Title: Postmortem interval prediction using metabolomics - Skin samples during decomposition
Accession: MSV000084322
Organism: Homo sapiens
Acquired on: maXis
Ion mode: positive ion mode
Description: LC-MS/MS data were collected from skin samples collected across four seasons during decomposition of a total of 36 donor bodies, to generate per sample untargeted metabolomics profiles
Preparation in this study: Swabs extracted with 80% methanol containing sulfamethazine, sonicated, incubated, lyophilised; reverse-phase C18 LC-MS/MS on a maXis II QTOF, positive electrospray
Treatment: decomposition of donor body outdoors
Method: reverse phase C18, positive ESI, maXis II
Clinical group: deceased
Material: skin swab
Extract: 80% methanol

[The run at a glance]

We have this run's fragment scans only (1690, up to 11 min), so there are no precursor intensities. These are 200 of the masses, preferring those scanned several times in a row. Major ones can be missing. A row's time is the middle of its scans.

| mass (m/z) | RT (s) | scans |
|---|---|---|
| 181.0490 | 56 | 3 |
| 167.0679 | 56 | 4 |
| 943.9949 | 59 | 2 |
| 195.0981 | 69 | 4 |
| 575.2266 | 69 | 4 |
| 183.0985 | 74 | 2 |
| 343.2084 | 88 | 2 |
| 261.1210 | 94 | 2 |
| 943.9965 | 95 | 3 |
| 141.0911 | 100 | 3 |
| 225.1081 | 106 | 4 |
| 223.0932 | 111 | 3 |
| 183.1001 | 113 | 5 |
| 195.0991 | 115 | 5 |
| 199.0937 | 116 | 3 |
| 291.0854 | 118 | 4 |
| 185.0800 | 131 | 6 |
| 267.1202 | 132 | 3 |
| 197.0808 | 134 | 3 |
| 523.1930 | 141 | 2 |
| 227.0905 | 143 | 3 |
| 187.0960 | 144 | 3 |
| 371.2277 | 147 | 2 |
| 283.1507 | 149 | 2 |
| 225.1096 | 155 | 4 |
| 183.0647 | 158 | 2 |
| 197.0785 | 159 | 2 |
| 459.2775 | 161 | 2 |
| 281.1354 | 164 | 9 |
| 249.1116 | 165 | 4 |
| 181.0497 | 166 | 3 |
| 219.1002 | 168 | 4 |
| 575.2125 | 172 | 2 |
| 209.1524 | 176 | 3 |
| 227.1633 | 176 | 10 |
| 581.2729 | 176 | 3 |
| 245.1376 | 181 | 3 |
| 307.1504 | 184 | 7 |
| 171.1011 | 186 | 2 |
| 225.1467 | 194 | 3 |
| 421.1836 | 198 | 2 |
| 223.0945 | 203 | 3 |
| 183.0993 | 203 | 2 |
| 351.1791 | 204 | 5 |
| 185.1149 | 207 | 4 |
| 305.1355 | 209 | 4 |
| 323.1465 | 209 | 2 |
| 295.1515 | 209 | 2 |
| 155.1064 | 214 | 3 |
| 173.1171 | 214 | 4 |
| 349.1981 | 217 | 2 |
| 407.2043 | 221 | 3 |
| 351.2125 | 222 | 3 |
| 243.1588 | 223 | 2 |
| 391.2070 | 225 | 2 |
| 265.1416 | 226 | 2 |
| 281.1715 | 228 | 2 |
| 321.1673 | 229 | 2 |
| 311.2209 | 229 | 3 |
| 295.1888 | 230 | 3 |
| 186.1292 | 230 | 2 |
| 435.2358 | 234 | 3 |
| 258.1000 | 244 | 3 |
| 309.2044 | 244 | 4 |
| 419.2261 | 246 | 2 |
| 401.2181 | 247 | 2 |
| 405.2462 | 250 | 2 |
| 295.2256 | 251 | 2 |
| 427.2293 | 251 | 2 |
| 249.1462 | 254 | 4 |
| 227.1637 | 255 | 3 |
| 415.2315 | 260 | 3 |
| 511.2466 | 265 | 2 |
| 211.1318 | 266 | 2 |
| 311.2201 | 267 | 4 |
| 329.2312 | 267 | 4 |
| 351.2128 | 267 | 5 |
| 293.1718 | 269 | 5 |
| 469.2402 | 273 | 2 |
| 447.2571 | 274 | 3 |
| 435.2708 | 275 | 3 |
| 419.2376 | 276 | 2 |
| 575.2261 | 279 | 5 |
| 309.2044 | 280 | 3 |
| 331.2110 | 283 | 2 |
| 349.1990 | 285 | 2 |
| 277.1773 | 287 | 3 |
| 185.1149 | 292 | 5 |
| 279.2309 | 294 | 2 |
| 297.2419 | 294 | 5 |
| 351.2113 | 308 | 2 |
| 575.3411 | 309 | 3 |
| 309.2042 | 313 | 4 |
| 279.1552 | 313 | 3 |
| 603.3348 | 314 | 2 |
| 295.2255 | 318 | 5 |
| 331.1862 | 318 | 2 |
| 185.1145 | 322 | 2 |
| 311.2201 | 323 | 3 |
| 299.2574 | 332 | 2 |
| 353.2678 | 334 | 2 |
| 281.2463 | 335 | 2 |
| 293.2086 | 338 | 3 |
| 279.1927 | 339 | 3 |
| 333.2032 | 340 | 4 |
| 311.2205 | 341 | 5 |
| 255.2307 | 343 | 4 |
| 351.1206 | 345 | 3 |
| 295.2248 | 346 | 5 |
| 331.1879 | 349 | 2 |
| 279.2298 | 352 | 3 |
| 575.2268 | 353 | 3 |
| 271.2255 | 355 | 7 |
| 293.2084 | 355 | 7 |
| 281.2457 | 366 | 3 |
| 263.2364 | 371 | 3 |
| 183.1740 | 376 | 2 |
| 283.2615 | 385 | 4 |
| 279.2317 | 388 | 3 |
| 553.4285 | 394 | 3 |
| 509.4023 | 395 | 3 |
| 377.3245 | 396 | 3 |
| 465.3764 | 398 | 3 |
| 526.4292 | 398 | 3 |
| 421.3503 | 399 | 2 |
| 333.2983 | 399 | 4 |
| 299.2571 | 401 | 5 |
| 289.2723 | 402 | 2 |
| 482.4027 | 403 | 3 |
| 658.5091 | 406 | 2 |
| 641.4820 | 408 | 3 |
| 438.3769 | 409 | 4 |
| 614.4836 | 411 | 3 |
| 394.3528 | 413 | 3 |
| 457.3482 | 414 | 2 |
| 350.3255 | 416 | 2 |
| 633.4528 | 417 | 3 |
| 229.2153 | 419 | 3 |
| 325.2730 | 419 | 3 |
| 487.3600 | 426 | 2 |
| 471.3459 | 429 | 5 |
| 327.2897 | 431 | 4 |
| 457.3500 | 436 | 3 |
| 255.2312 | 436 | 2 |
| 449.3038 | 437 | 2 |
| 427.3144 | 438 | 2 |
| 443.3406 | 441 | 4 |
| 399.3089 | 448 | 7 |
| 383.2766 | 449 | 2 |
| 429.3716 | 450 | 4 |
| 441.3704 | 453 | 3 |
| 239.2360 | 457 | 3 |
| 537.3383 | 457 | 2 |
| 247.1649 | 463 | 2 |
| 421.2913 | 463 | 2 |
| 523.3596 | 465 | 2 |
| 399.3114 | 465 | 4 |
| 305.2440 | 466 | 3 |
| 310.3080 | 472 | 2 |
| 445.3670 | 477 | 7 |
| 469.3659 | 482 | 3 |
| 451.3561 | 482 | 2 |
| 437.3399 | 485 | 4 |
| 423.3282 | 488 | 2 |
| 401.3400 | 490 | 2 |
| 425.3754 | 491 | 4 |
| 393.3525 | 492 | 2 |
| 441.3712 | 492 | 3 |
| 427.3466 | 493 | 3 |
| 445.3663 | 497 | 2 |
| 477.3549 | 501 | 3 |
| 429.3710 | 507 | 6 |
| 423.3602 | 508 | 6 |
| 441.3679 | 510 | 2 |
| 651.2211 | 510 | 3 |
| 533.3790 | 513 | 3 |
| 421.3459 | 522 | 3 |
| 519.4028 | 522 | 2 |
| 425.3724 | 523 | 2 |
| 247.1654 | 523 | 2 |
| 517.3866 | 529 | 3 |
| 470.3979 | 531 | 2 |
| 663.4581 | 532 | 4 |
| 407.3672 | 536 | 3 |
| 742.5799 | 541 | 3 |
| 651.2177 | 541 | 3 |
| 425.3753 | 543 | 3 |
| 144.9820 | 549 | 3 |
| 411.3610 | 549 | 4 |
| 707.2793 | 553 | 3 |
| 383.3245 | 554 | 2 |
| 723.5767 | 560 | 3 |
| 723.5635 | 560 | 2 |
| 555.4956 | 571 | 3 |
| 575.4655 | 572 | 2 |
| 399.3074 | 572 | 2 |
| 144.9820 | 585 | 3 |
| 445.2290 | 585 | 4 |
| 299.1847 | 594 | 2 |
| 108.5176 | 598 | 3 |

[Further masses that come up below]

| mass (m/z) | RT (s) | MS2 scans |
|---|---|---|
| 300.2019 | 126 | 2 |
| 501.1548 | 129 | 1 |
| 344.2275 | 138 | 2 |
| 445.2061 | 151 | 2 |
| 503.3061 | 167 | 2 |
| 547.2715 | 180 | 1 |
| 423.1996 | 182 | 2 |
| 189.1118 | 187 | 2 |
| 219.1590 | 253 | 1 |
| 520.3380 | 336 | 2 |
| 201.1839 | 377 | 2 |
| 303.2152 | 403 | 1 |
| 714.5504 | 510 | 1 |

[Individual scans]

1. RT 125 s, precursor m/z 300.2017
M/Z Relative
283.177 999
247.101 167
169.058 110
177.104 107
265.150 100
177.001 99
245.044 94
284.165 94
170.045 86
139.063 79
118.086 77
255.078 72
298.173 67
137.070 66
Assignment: [M+NH4]+ of C12H26O7, probably Hexaethylene glycol, OCCOCCOCCOCCOCCOCCO. (p = 0.88). Likely class: Organooxygen compounds. This scan alone may not settle the call.
Peaks:
  283.177: C12H27O7+
Candidates for C12H26O7 [M+NH4]+, with the chance of each:
  Hexaethylene glycol, OCCOCCOCCOCCOCCOCCO, p=88%
  other, p=12%

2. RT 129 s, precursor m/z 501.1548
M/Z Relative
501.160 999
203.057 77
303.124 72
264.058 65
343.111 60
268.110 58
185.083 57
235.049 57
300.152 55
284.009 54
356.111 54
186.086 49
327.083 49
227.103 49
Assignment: Likely Kelampayoside A, COc1cc(OC2OC(COC3OCC(O)(CO)C3O)C(O)C(O)C2O)cc(OC)c1OC or a close isomer (C20H30O13, [M+Na]+). (p = 0.82). Likely class: Organooxygen compounds. This ion alone may not settle the call.
Peaks:
  501.160: C20H30NaO13+ (precursor)
  327.083: C18H15O6+
  227.103: C13H16NaO2+
  203.057: C8H11O6+

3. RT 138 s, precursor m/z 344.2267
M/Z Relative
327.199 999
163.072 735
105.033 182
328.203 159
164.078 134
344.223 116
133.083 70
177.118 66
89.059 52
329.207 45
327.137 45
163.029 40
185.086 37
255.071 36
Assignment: [M+NH4]+ of C14H30O8, probably heptaethylene glycol, OCCOCCOCCOCCOCCOCCOCCO. This scan alone may not settle the call. (p = 0.90).
Peaks:
  327.199: C14H31O8+
  105.033: C7H5O+
  89.059: C4H9O2+ (piece *CCOCCO)
Candidates for C14H30O8 [M+NH4]+, with the chance of each:
  heptaethylene glycol, OCCOCCOCCOCCOCCOCCOCCO, p=90%
  other, p=10%

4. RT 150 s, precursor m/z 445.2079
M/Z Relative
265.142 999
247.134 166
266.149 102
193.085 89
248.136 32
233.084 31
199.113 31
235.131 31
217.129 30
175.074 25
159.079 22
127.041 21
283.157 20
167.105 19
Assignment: Level 3: C21H32O10 | [M+H]+ | CC(C=CC1(O)C2(C)COC1(C)CC(OC1OC(CO)C(O)C(O)C1O)C2)=CC(=O)O or isomer. (Lipids and lipid-like molecules > Prenol lipids).
Peaks:
  265.142: C15H21O4+
  247.134: C15H19O3+
  235.131: C14H19O3+
  199.113: C14H15O+
  193.085: C11H13O3+

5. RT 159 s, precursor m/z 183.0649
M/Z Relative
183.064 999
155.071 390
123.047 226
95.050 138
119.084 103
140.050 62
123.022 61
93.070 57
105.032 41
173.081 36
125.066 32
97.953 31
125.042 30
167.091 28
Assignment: [M+H]+ of C9H10O4, probably Syringaldehyde, COc1cc(C=O)cc(OC)c1O. (p = 0.72). Likely class: Phenols. This scan alone may not settle the call.
Peaks:
  183.064: C9H11O4+ (precursor)
  155.071: C8H11O3+
  105.032: C7H5O+ benzoyl
  95.050: C6H7O+
  93.070: C7H9+
Candidates for C9H10O4 [M+H]+, with the chance of each:
  Syringaldehyde, COc1cc(C=O)cc(OC)c1O, p=72%
  other, p=28%

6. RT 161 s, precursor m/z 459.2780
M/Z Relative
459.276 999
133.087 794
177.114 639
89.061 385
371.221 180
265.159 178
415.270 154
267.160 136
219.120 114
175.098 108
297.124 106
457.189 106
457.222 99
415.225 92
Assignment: [M+H]+ of C20H42O11, probably decaethylene glycol, OCCOCCOCCOCCOCCOCCOCCOCCOCCOCCO.

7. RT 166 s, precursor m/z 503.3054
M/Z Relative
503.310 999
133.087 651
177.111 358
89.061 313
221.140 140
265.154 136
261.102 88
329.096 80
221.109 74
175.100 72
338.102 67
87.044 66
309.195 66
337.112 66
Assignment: [M+H]+ of C22H46O12, probably undecaethylene glycol, OCCOCCOCCOCCOCCOCCOCCOCCOCCOCCOCCO. (p = 0.85). Likely class: Organooxygen compounds.
Peaks:
  503.310: C22H47O12+ (precursor)
  221.140: C10H21O5+ (piece *CCOCCOCCOCCOCCO)
  177.111: C8H17O4+ (piece *CCOCCOCCOCCO)
  133.087: C6H13O3+ (piece *CCOCCOCCO)
  89.061: C4H9O2+ (piece *CCOCCO)
  87.044: C4H7O2+
Candidates for C22H46O12 [M+H]+, with the chance of each:
  undecaethylene glycol, OCCOCCOCCOCCOCCOCCOCCOCCOCCOCCOCCO, p=85%
  other, p=15%

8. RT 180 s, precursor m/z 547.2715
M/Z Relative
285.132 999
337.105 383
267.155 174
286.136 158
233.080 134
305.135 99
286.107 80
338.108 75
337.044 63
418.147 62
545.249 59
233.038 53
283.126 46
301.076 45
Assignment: Tentatively the lipid MG 9:1;O2 (C12H22O6, [2M+Na]+). This ion alone may not settle the call. (p = 0.59).
Peaks:
  301.076: C9H17O11+
  267.155: C13H24NaO4+

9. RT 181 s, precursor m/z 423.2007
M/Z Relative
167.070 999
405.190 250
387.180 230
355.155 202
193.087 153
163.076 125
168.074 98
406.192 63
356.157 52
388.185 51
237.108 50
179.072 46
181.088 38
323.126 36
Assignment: Tentatively 5,5'-Dimethoxysecoisolariciresinol, COc1cc(CC(CO)C(CO)Cc2cc(OC)c(O)c(OC)c2)cc(OC)c1O (C22H30O8, [M+H]+). (p = 0.58). Likely class: Dibenzylbutane lignans.
Peaks:
  405.190: C22H29O7+
  387.180: C22H27O6+
  355.155: C21H23O5+
  193.087: C11H13O3+
  179.072: C10H11O3+
  167.070: C9H11O3+
  163.076: C10H11O2+
Candidates for C22H30O8 [M+H]+, with the chance of each:
  5,5'-Dimethoxysecoisolariciresinol, COc1cc(CC(CO)C(CO)Cc2cc(OC)c(O)c(OC)c2)cc(OC)c1O, p=58%
  other, p=42%

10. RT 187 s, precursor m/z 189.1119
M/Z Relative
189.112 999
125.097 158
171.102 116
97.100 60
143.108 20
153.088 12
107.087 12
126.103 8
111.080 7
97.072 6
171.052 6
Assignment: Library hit: Azelaic acid; C9H16O4; [M+H]+; C(CCCCCCC(=O)O)C(=O)O. (Fatty Acyls).
Peaks:
  189.112: C9H17O4+ (precursor)
  171.102: C9H15O3+
  143.108: C8H15O2+
  125.097: C8H13O+
  107.087: C8H11+
  97.100: C7H13+

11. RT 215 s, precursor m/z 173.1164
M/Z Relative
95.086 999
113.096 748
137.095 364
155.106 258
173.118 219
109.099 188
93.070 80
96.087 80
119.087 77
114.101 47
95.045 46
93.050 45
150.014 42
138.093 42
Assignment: Ion C9H17O3+, likely [M+H]+ of C9H16O3; structure open. (p = 0.91).
Peaks:
  173.118: C9H17O3+ (precursor)
  155.106: C9H15O2+
  137.095: C9H13O+
  119.087: C9H11+
  113.096: C7H13O+
  95.086: C7H11+
  93.070: C7H9+

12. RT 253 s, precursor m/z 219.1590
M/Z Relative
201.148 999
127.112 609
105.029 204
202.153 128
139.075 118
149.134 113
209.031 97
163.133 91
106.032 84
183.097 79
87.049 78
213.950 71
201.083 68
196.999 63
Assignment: Tentatively the lipid MG 8:0 (C11H22O4, [M+H]+). This scan alone may not settle the call. (p = 0.56).
Peaks:
  201.148: C11H21O3+
  163.133: C8H19O3+
  139.075: C8H11O2+
  127.112: C8H15O+

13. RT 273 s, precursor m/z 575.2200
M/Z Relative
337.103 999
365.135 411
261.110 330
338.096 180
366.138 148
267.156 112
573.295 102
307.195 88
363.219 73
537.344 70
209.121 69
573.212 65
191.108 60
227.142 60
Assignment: Ion C31H36NaO9+, likely [M+Na]+ of C31H36O9; structure open. This scan alone may not settle the call. (p = 0.73).
Peaks:
  363.219: C21H31O5+
  337.103: C18H18NaO5+
  191.108: C12H15O2+

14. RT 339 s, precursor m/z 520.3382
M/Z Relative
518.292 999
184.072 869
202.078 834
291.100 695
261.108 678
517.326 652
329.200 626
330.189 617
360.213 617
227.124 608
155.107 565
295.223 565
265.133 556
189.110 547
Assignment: lysophosphatidylcholine; LPC 18:2; C26H50NO7P; [M+H]+.
Peaks:
  360.213: C14H35NO7P+
  291.100: C12H20O6P+
  261.108: C8H22O7P+
  184.072: C5H15NO4P+
  155.107: C9H15O2+

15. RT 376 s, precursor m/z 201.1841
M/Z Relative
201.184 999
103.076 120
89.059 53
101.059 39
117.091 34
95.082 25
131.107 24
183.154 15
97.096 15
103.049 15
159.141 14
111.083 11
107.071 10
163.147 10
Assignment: Likely Dodecanoic acid, CCCCCCCCCCCC(=O)O or a close isomer (C12H24O2, [M+H]+). (p = 0.73). Likely class: Fatty Acyls.
Peaks:
  201.184: C12H25O2+ (precursor)
  131.107: C7H15O2+
  117.091: C6H13O2+
  103.076: C5H11O2+
  101.059: C5H9O2+

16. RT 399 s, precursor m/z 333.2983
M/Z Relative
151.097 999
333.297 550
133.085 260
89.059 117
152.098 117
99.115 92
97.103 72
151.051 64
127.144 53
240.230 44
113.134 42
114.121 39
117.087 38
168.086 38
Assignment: Ion C19H41O4+, likely [M+H]+ of C19H40O4; structure open. (p = 0.95). Likely class: Organooxygen compounds.
Peaks:
  333.297: C19H41O4+ (precursor)
  151.097: C6H15O4+
  113.134: C8H17+
  97.103: C7H13+
Candidates for C19H40O4 [M+H]+, with the chance of each:
  2-[2-(2-tridecoxyethoxy)ethoxy]ethanol, CCCCCCCCCCCCCOCCOCCOCCO, p=51%
  2-[2-[2-(11-methyldodecoxy)ethoxy]ethoxy]ethanol, CC(C)CCCCCCCCCCOCCOCCOCCO, p=5%
  other, p=44%

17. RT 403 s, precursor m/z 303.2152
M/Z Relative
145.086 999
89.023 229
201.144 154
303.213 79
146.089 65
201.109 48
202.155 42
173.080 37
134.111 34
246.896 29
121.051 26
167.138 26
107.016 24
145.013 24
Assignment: Tentatively dibutyl 2-butoxybutanedioate, CCCCOC(=O)CC(OCCCC)C(=O)OCCCC (C16H30O5, [M+H]+). This scan alone may not settle the call. (p = 0.67).
Peaks:
  303.213: C16H31O5+ (precursor)
  145.086: C7H13O3+
  89.023: C3H5O3+
Candidates for C16H30O5 [M+H]+, with the chance of each:
  dibutyl 2-butoxybutanedioate, CCCCOC(=O)CC(OCCCC)C(=O)OCCCC, p=67%
  bis(2-methylpropyl) 2-(2-methylpropoxy)butanedioate, CC(C)COC(=O)CC(OCC(C)C)C(=O)OCC(C)C, p=3%
  other, p=30%

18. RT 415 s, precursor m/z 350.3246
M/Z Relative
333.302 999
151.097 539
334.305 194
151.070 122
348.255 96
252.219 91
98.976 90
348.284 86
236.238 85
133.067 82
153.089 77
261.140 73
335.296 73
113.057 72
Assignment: [M+NH4]+ of C19H40O4; a weak lead is 2-[2-(2-tridecoxyethoxy)ethoxy]ethanol, CCCCCCCCCCCCCOCCOCCOCCO or something close to it. This scan alone may not settle the call. (p = 0.64).
Peaks:
  333.302: C19H41O4+
  236.238: C16H30N+
  151.097: C6H15O4+

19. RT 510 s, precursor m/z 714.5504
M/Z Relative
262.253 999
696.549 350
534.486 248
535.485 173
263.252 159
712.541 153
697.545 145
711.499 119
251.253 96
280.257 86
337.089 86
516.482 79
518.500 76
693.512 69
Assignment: Probably HexCer 34:2;O3, C40H75NO9, as [M+H]+. (p = 0.74).
Peaks:
  696.549: C40H74NO8+
  535.485: C38H63O+
  534.486: C34H64NO3+
  516.482: C34H62NO2+
  262.253: C18H32N+

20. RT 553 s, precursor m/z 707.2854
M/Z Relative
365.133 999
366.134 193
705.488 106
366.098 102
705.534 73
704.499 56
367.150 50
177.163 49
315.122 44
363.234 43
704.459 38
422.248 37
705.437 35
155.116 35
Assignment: [2M+Na]+ of C20H22O5, probably Di(propylene glycol) dibenzoate, CC(COCC(C)OC(=O)c1ccccc1)OC(=O)c1ccccc1. This ion alone may not settle the call. (p = 0.75)

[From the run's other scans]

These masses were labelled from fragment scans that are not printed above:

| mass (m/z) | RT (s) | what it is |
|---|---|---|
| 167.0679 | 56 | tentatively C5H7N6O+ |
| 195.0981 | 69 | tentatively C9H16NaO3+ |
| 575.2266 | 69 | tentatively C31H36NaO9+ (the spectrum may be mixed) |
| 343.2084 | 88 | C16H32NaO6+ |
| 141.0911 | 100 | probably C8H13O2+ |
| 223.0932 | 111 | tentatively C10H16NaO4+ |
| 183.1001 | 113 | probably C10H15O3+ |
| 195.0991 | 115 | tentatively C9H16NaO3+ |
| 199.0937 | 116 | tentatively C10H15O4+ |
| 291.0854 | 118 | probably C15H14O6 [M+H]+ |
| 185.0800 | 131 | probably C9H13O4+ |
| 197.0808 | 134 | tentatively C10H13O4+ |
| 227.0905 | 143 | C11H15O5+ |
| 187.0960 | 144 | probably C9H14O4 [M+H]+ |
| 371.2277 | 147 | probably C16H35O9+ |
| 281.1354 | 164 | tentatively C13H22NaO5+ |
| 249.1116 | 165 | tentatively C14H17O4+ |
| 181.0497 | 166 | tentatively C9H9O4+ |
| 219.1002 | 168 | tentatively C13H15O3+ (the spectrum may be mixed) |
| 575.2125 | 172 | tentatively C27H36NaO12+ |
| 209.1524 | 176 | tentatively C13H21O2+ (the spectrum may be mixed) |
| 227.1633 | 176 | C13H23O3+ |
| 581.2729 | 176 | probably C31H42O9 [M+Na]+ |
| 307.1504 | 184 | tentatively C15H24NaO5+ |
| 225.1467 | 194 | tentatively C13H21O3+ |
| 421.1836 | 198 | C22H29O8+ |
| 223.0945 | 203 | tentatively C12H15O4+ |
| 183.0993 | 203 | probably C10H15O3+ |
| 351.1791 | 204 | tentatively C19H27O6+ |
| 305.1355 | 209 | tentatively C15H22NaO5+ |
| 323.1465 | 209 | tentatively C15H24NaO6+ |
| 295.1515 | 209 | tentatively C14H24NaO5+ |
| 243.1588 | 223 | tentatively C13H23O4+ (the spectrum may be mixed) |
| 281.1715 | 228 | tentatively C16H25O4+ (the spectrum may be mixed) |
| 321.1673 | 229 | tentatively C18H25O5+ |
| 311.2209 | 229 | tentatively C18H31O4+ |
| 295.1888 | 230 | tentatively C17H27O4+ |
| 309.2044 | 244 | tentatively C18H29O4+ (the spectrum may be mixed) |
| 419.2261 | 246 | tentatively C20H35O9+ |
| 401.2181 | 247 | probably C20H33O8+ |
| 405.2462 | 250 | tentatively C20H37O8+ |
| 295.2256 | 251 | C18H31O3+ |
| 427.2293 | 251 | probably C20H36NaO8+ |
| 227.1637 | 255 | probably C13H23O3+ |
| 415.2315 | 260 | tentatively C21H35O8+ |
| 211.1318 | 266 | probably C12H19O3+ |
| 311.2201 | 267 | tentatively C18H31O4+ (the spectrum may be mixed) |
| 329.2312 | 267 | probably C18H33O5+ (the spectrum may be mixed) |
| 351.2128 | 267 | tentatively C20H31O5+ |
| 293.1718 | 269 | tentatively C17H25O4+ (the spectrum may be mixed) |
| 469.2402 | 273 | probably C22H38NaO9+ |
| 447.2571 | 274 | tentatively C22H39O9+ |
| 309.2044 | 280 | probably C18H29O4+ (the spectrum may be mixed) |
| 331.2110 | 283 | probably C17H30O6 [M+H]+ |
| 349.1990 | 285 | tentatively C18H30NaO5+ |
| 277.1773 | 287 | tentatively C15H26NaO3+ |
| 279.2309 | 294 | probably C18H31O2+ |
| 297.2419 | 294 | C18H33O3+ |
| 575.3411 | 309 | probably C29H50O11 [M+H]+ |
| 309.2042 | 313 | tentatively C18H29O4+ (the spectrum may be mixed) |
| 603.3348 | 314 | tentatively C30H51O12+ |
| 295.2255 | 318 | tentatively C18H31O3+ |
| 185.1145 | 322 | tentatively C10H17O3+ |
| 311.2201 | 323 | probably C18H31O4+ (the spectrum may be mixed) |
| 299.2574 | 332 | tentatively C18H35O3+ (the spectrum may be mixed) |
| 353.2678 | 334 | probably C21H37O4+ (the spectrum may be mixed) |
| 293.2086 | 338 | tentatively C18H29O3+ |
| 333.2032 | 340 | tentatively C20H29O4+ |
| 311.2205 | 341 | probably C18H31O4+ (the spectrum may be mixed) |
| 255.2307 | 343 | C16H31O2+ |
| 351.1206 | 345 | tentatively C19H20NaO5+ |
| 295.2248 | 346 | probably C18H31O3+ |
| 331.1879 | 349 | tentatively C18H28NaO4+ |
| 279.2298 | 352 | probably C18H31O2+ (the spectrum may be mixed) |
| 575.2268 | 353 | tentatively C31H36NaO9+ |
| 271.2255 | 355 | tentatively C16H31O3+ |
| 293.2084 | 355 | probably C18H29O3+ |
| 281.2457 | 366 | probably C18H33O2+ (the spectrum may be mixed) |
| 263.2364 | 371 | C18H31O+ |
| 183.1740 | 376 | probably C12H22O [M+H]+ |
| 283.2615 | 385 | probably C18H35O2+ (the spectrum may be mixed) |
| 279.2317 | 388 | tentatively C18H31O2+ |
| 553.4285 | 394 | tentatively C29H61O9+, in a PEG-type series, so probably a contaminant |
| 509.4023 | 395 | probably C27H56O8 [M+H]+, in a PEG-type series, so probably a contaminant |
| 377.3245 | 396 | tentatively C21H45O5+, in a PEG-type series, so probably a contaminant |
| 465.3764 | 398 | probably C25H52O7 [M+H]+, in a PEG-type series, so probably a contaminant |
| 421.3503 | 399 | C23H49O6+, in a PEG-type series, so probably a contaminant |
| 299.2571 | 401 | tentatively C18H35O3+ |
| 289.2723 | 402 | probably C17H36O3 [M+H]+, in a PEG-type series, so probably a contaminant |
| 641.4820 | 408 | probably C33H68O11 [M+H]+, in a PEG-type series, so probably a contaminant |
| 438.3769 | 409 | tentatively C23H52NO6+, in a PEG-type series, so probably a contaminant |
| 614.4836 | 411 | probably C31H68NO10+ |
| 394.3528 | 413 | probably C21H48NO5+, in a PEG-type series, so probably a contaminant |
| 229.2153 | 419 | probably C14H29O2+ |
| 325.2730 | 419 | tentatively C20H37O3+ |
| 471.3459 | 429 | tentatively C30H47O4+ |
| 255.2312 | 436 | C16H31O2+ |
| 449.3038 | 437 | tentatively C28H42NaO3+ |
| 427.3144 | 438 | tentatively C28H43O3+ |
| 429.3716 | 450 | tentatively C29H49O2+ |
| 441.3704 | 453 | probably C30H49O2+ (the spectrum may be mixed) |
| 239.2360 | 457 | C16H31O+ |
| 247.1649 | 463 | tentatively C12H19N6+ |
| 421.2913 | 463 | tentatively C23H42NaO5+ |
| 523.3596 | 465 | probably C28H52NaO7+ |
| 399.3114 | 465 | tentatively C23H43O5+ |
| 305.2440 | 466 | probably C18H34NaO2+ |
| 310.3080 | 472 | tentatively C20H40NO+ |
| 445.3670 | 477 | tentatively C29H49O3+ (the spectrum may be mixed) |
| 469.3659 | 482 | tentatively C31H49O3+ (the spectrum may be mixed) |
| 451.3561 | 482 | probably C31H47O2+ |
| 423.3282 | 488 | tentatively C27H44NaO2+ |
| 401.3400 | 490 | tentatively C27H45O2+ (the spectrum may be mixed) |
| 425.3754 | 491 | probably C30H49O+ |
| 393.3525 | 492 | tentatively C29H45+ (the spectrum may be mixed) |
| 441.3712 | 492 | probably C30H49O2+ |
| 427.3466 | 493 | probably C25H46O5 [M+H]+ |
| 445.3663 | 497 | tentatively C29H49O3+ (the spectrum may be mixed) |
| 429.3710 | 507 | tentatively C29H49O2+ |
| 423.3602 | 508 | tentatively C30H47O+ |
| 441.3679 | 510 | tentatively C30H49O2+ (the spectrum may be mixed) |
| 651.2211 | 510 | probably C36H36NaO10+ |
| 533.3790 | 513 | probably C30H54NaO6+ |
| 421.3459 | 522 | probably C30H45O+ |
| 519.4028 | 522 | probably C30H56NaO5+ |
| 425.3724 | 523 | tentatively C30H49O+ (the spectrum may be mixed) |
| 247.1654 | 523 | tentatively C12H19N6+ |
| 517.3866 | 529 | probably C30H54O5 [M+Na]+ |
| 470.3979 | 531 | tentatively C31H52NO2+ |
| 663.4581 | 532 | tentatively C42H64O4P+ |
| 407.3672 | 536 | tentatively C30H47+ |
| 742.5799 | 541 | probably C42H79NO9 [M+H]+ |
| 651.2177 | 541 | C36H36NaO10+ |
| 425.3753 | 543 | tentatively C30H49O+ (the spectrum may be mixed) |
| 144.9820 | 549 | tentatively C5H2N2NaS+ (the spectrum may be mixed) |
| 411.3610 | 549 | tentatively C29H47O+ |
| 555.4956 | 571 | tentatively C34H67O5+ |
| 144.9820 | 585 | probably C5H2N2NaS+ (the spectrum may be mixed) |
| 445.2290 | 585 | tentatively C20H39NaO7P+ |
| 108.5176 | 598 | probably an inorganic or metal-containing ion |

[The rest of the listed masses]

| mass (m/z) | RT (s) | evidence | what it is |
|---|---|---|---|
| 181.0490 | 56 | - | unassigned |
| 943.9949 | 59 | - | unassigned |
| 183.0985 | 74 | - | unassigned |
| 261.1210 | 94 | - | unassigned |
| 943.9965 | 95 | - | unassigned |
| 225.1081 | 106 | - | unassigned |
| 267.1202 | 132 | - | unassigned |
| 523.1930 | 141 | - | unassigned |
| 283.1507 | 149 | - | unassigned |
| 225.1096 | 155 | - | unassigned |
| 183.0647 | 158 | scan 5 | likely Syringaldehyde, C9H10O4 [M+H]+ |
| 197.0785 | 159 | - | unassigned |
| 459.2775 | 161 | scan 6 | likely decaethylene glycol, C20H42O11 [M+H]+, usually a lab contaminant |
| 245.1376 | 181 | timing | probably [M+H-H2O]+ of the molecule that gives 547.2715 (tentatively MG 9:1;O2) |
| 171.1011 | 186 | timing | probably [M+H-H2O]+ of the molecule that gives 189.1118 (putatively Azelaic acid) |
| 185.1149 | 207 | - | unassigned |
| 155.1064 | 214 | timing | probably [M+H-H2O]+ of the molecule that gives 173.1171 (C9H16O3) |
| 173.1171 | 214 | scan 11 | probably C9H16O3 [M+H]+ |
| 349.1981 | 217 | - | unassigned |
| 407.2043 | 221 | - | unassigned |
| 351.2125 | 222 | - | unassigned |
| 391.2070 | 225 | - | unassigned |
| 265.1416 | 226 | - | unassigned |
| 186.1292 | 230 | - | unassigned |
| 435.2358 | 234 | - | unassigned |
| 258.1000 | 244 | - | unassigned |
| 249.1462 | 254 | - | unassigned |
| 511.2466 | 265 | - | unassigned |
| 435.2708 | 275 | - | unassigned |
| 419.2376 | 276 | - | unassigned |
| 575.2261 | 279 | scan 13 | probably C31H36O9 [M+Na]+ |
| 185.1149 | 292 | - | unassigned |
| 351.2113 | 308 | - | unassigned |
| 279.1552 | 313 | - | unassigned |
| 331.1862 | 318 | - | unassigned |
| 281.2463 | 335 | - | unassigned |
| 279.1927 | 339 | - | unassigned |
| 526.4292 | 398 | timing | probably [M+NH4]+ of the molecule that gives 509.4023 (C27H56O8), in a PEG-type series, so probably a contaminant |
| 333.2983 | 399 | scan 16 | probably C19H40O4 [M+H]+, in a PEG-type series, so probably a contaminant |
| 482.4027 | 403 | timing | probably [M+NH4]+ of the molecule that gives 465.3764 (C25H52O7), in a PEG-type series, so probably a contaminant |
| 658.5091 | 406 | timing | probably [M+NH4]+ of the molecule that gives 641.4820 (C33H68O11), in a PEG-type series, so probably a contaminant |
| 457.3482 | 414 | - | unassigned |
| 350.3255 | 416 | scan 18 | tentatively 2-[2-(2-tridecoxyethoxy)ethoxy]ethanol or an isomer, C19H40O4 [M+NH4]+, usually a lab contaminant |
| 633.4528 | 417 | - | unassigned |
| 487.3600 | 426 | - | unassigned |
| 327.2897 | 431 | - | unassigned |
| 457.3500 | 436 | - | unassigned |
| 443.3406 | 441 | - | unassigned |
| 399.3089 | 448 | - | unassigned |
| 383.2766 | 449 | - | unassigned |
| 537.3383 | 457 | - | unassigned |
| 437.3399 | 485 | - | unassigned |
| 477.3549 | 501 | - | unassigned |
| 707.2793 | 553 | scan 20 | likely Di(propylene glycol) dibenzoate, C20H22O5 [2M+Na]+, usually a lab contaminant |
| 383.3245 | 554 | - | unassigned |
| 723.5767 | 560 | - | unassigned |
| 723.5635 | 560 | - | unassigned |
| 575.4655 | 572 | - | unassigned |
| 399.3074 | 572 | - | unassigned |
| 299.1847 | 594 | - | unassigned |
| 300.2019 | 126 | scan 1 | likely Hexaethylene glycol, C12H26O7 [M+NH4]+, usually a lab contaminant |
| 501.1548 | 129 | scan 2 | likely Kelampayoside A or an isomer, C20H30O13 [M+Na]+ |
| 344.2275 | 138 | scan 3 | likely heptaethylene glycol, C14H30O8 [M+NH4]+, usually a lab contaminant |
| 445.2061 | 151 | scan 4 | tentatively CC(C=CC1(O)C2(C)COC1(C)CC(OC1OC(CO)C(O)C(O)C1O)C2)=CC(=O)O or an isomer, C21H32O10 [M+H]+ |
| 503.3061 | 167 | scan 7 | likely undecaethylene glycol, C22H46O12 [M+H]+, usually a lab contaminant |
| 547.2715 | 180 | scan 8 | tentatively MG 9:1;O2, C12H22O6 [2M+Na]+ |
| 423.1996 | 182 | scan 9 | tentatively 5,5'-Dimethoxysecoisolariciresinol, C22H30O8 [M+H]+ |
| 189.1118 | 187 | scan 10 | putatively Azelaic acid, C9H16O4 [M+H]+ |
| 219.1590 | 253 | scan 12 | tentatively MG 8:0, C11H22O4 [M+H]+ |
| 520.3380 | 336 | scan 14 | LPC 18:2, C26H50NO7P [M+H]+ |
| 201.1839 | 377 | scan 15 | likely Dodecanoic acid or an isomer, C12H24O2 [M+H]+ |
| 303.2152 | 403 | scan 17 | tentatively dibutyl 2-butoxybutanedioate, C16H30O5 [M+H]+, usually a lab contaminant |
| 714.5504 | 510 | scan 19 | likely HexCer 34:2;O3, C40H75NO9 [M+H]+ |

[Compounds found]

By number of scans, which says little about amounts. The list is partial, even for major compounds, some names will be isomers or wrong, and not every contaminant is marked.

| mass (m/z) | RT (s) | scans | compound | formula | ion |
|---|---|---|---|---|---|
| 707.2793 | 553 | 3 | likely Di(propylene glycol) dibenzoate, usually a lab contaminant | C20H22O5 | [2M+Na]+ |
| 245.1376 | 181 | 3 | tentatively MG 9:1;O2 | C12H22O6 | probably [M+H-H2O]+ |
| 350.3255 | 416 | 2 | tentatively 2-[2-(2-tridecoxyethoxy)ethoxy]ethanol or an isomer, usually a lab contaminant | C19H40O4 | [M+NH4]+ |
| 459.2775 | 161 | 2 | likely decaethylene glycol, usually a lab contaminant | C20H42O11 | [M+H]+ |
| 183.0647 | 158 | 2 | likely Syringaldehyde | C9H10O4 | [M+H]+ |
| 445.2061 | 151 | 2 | tentatively CC(C=CC1(O)C2(C)COC1(C)CC(OC1OC(CO)C(O)C(O)C1O)C2)=CC(=O)O or an isomer | C21H32O10 | [M+H]+ |
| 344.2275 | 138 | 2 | likely heptaethylene glycol, usually a lab contaminant | C14H30O8 | [M+NH4]+ |
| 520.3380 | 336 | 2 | LPC 18:2 | C26H50NO7P | [M+H]+ |
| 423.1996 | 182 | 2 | tentatively 5,5'-Dimethoxysecoisolariciresinol | C22H30O8 | [M+H]+ |
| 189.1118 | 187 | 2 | putatively Azelaic acid | C9H16O4 | [M+H]+ |
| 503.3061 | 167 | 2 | likely undecaethylene glycol, usually a lab contaminant | C22H46O12 | [M+H]+ |
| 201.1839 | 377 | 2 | likely Dodecanoic acid or an isomer | C12H24O2 | [M+H]+ |
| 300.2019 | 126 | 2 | likely Hexaethylene glycol, usually a lab contaminant | C12H26O7 | [M+NH4]+ |
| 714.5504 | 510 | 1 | likely HexCer 34:2;O3 | C40H75NO9 | [M+H]+ |
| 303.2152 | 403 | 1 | tentatively dibutyl 2-butoxybutanedioate, usually a lab contaminant | C16H30O5 | [M+H]+ |
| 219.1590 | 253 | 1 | tentatively MG 8:0 | C11H22O4 | [M+H]+ |
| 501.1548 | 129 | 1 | likely Kelampayoside A or an isomer | C20H30O13 | [M+Na]+ |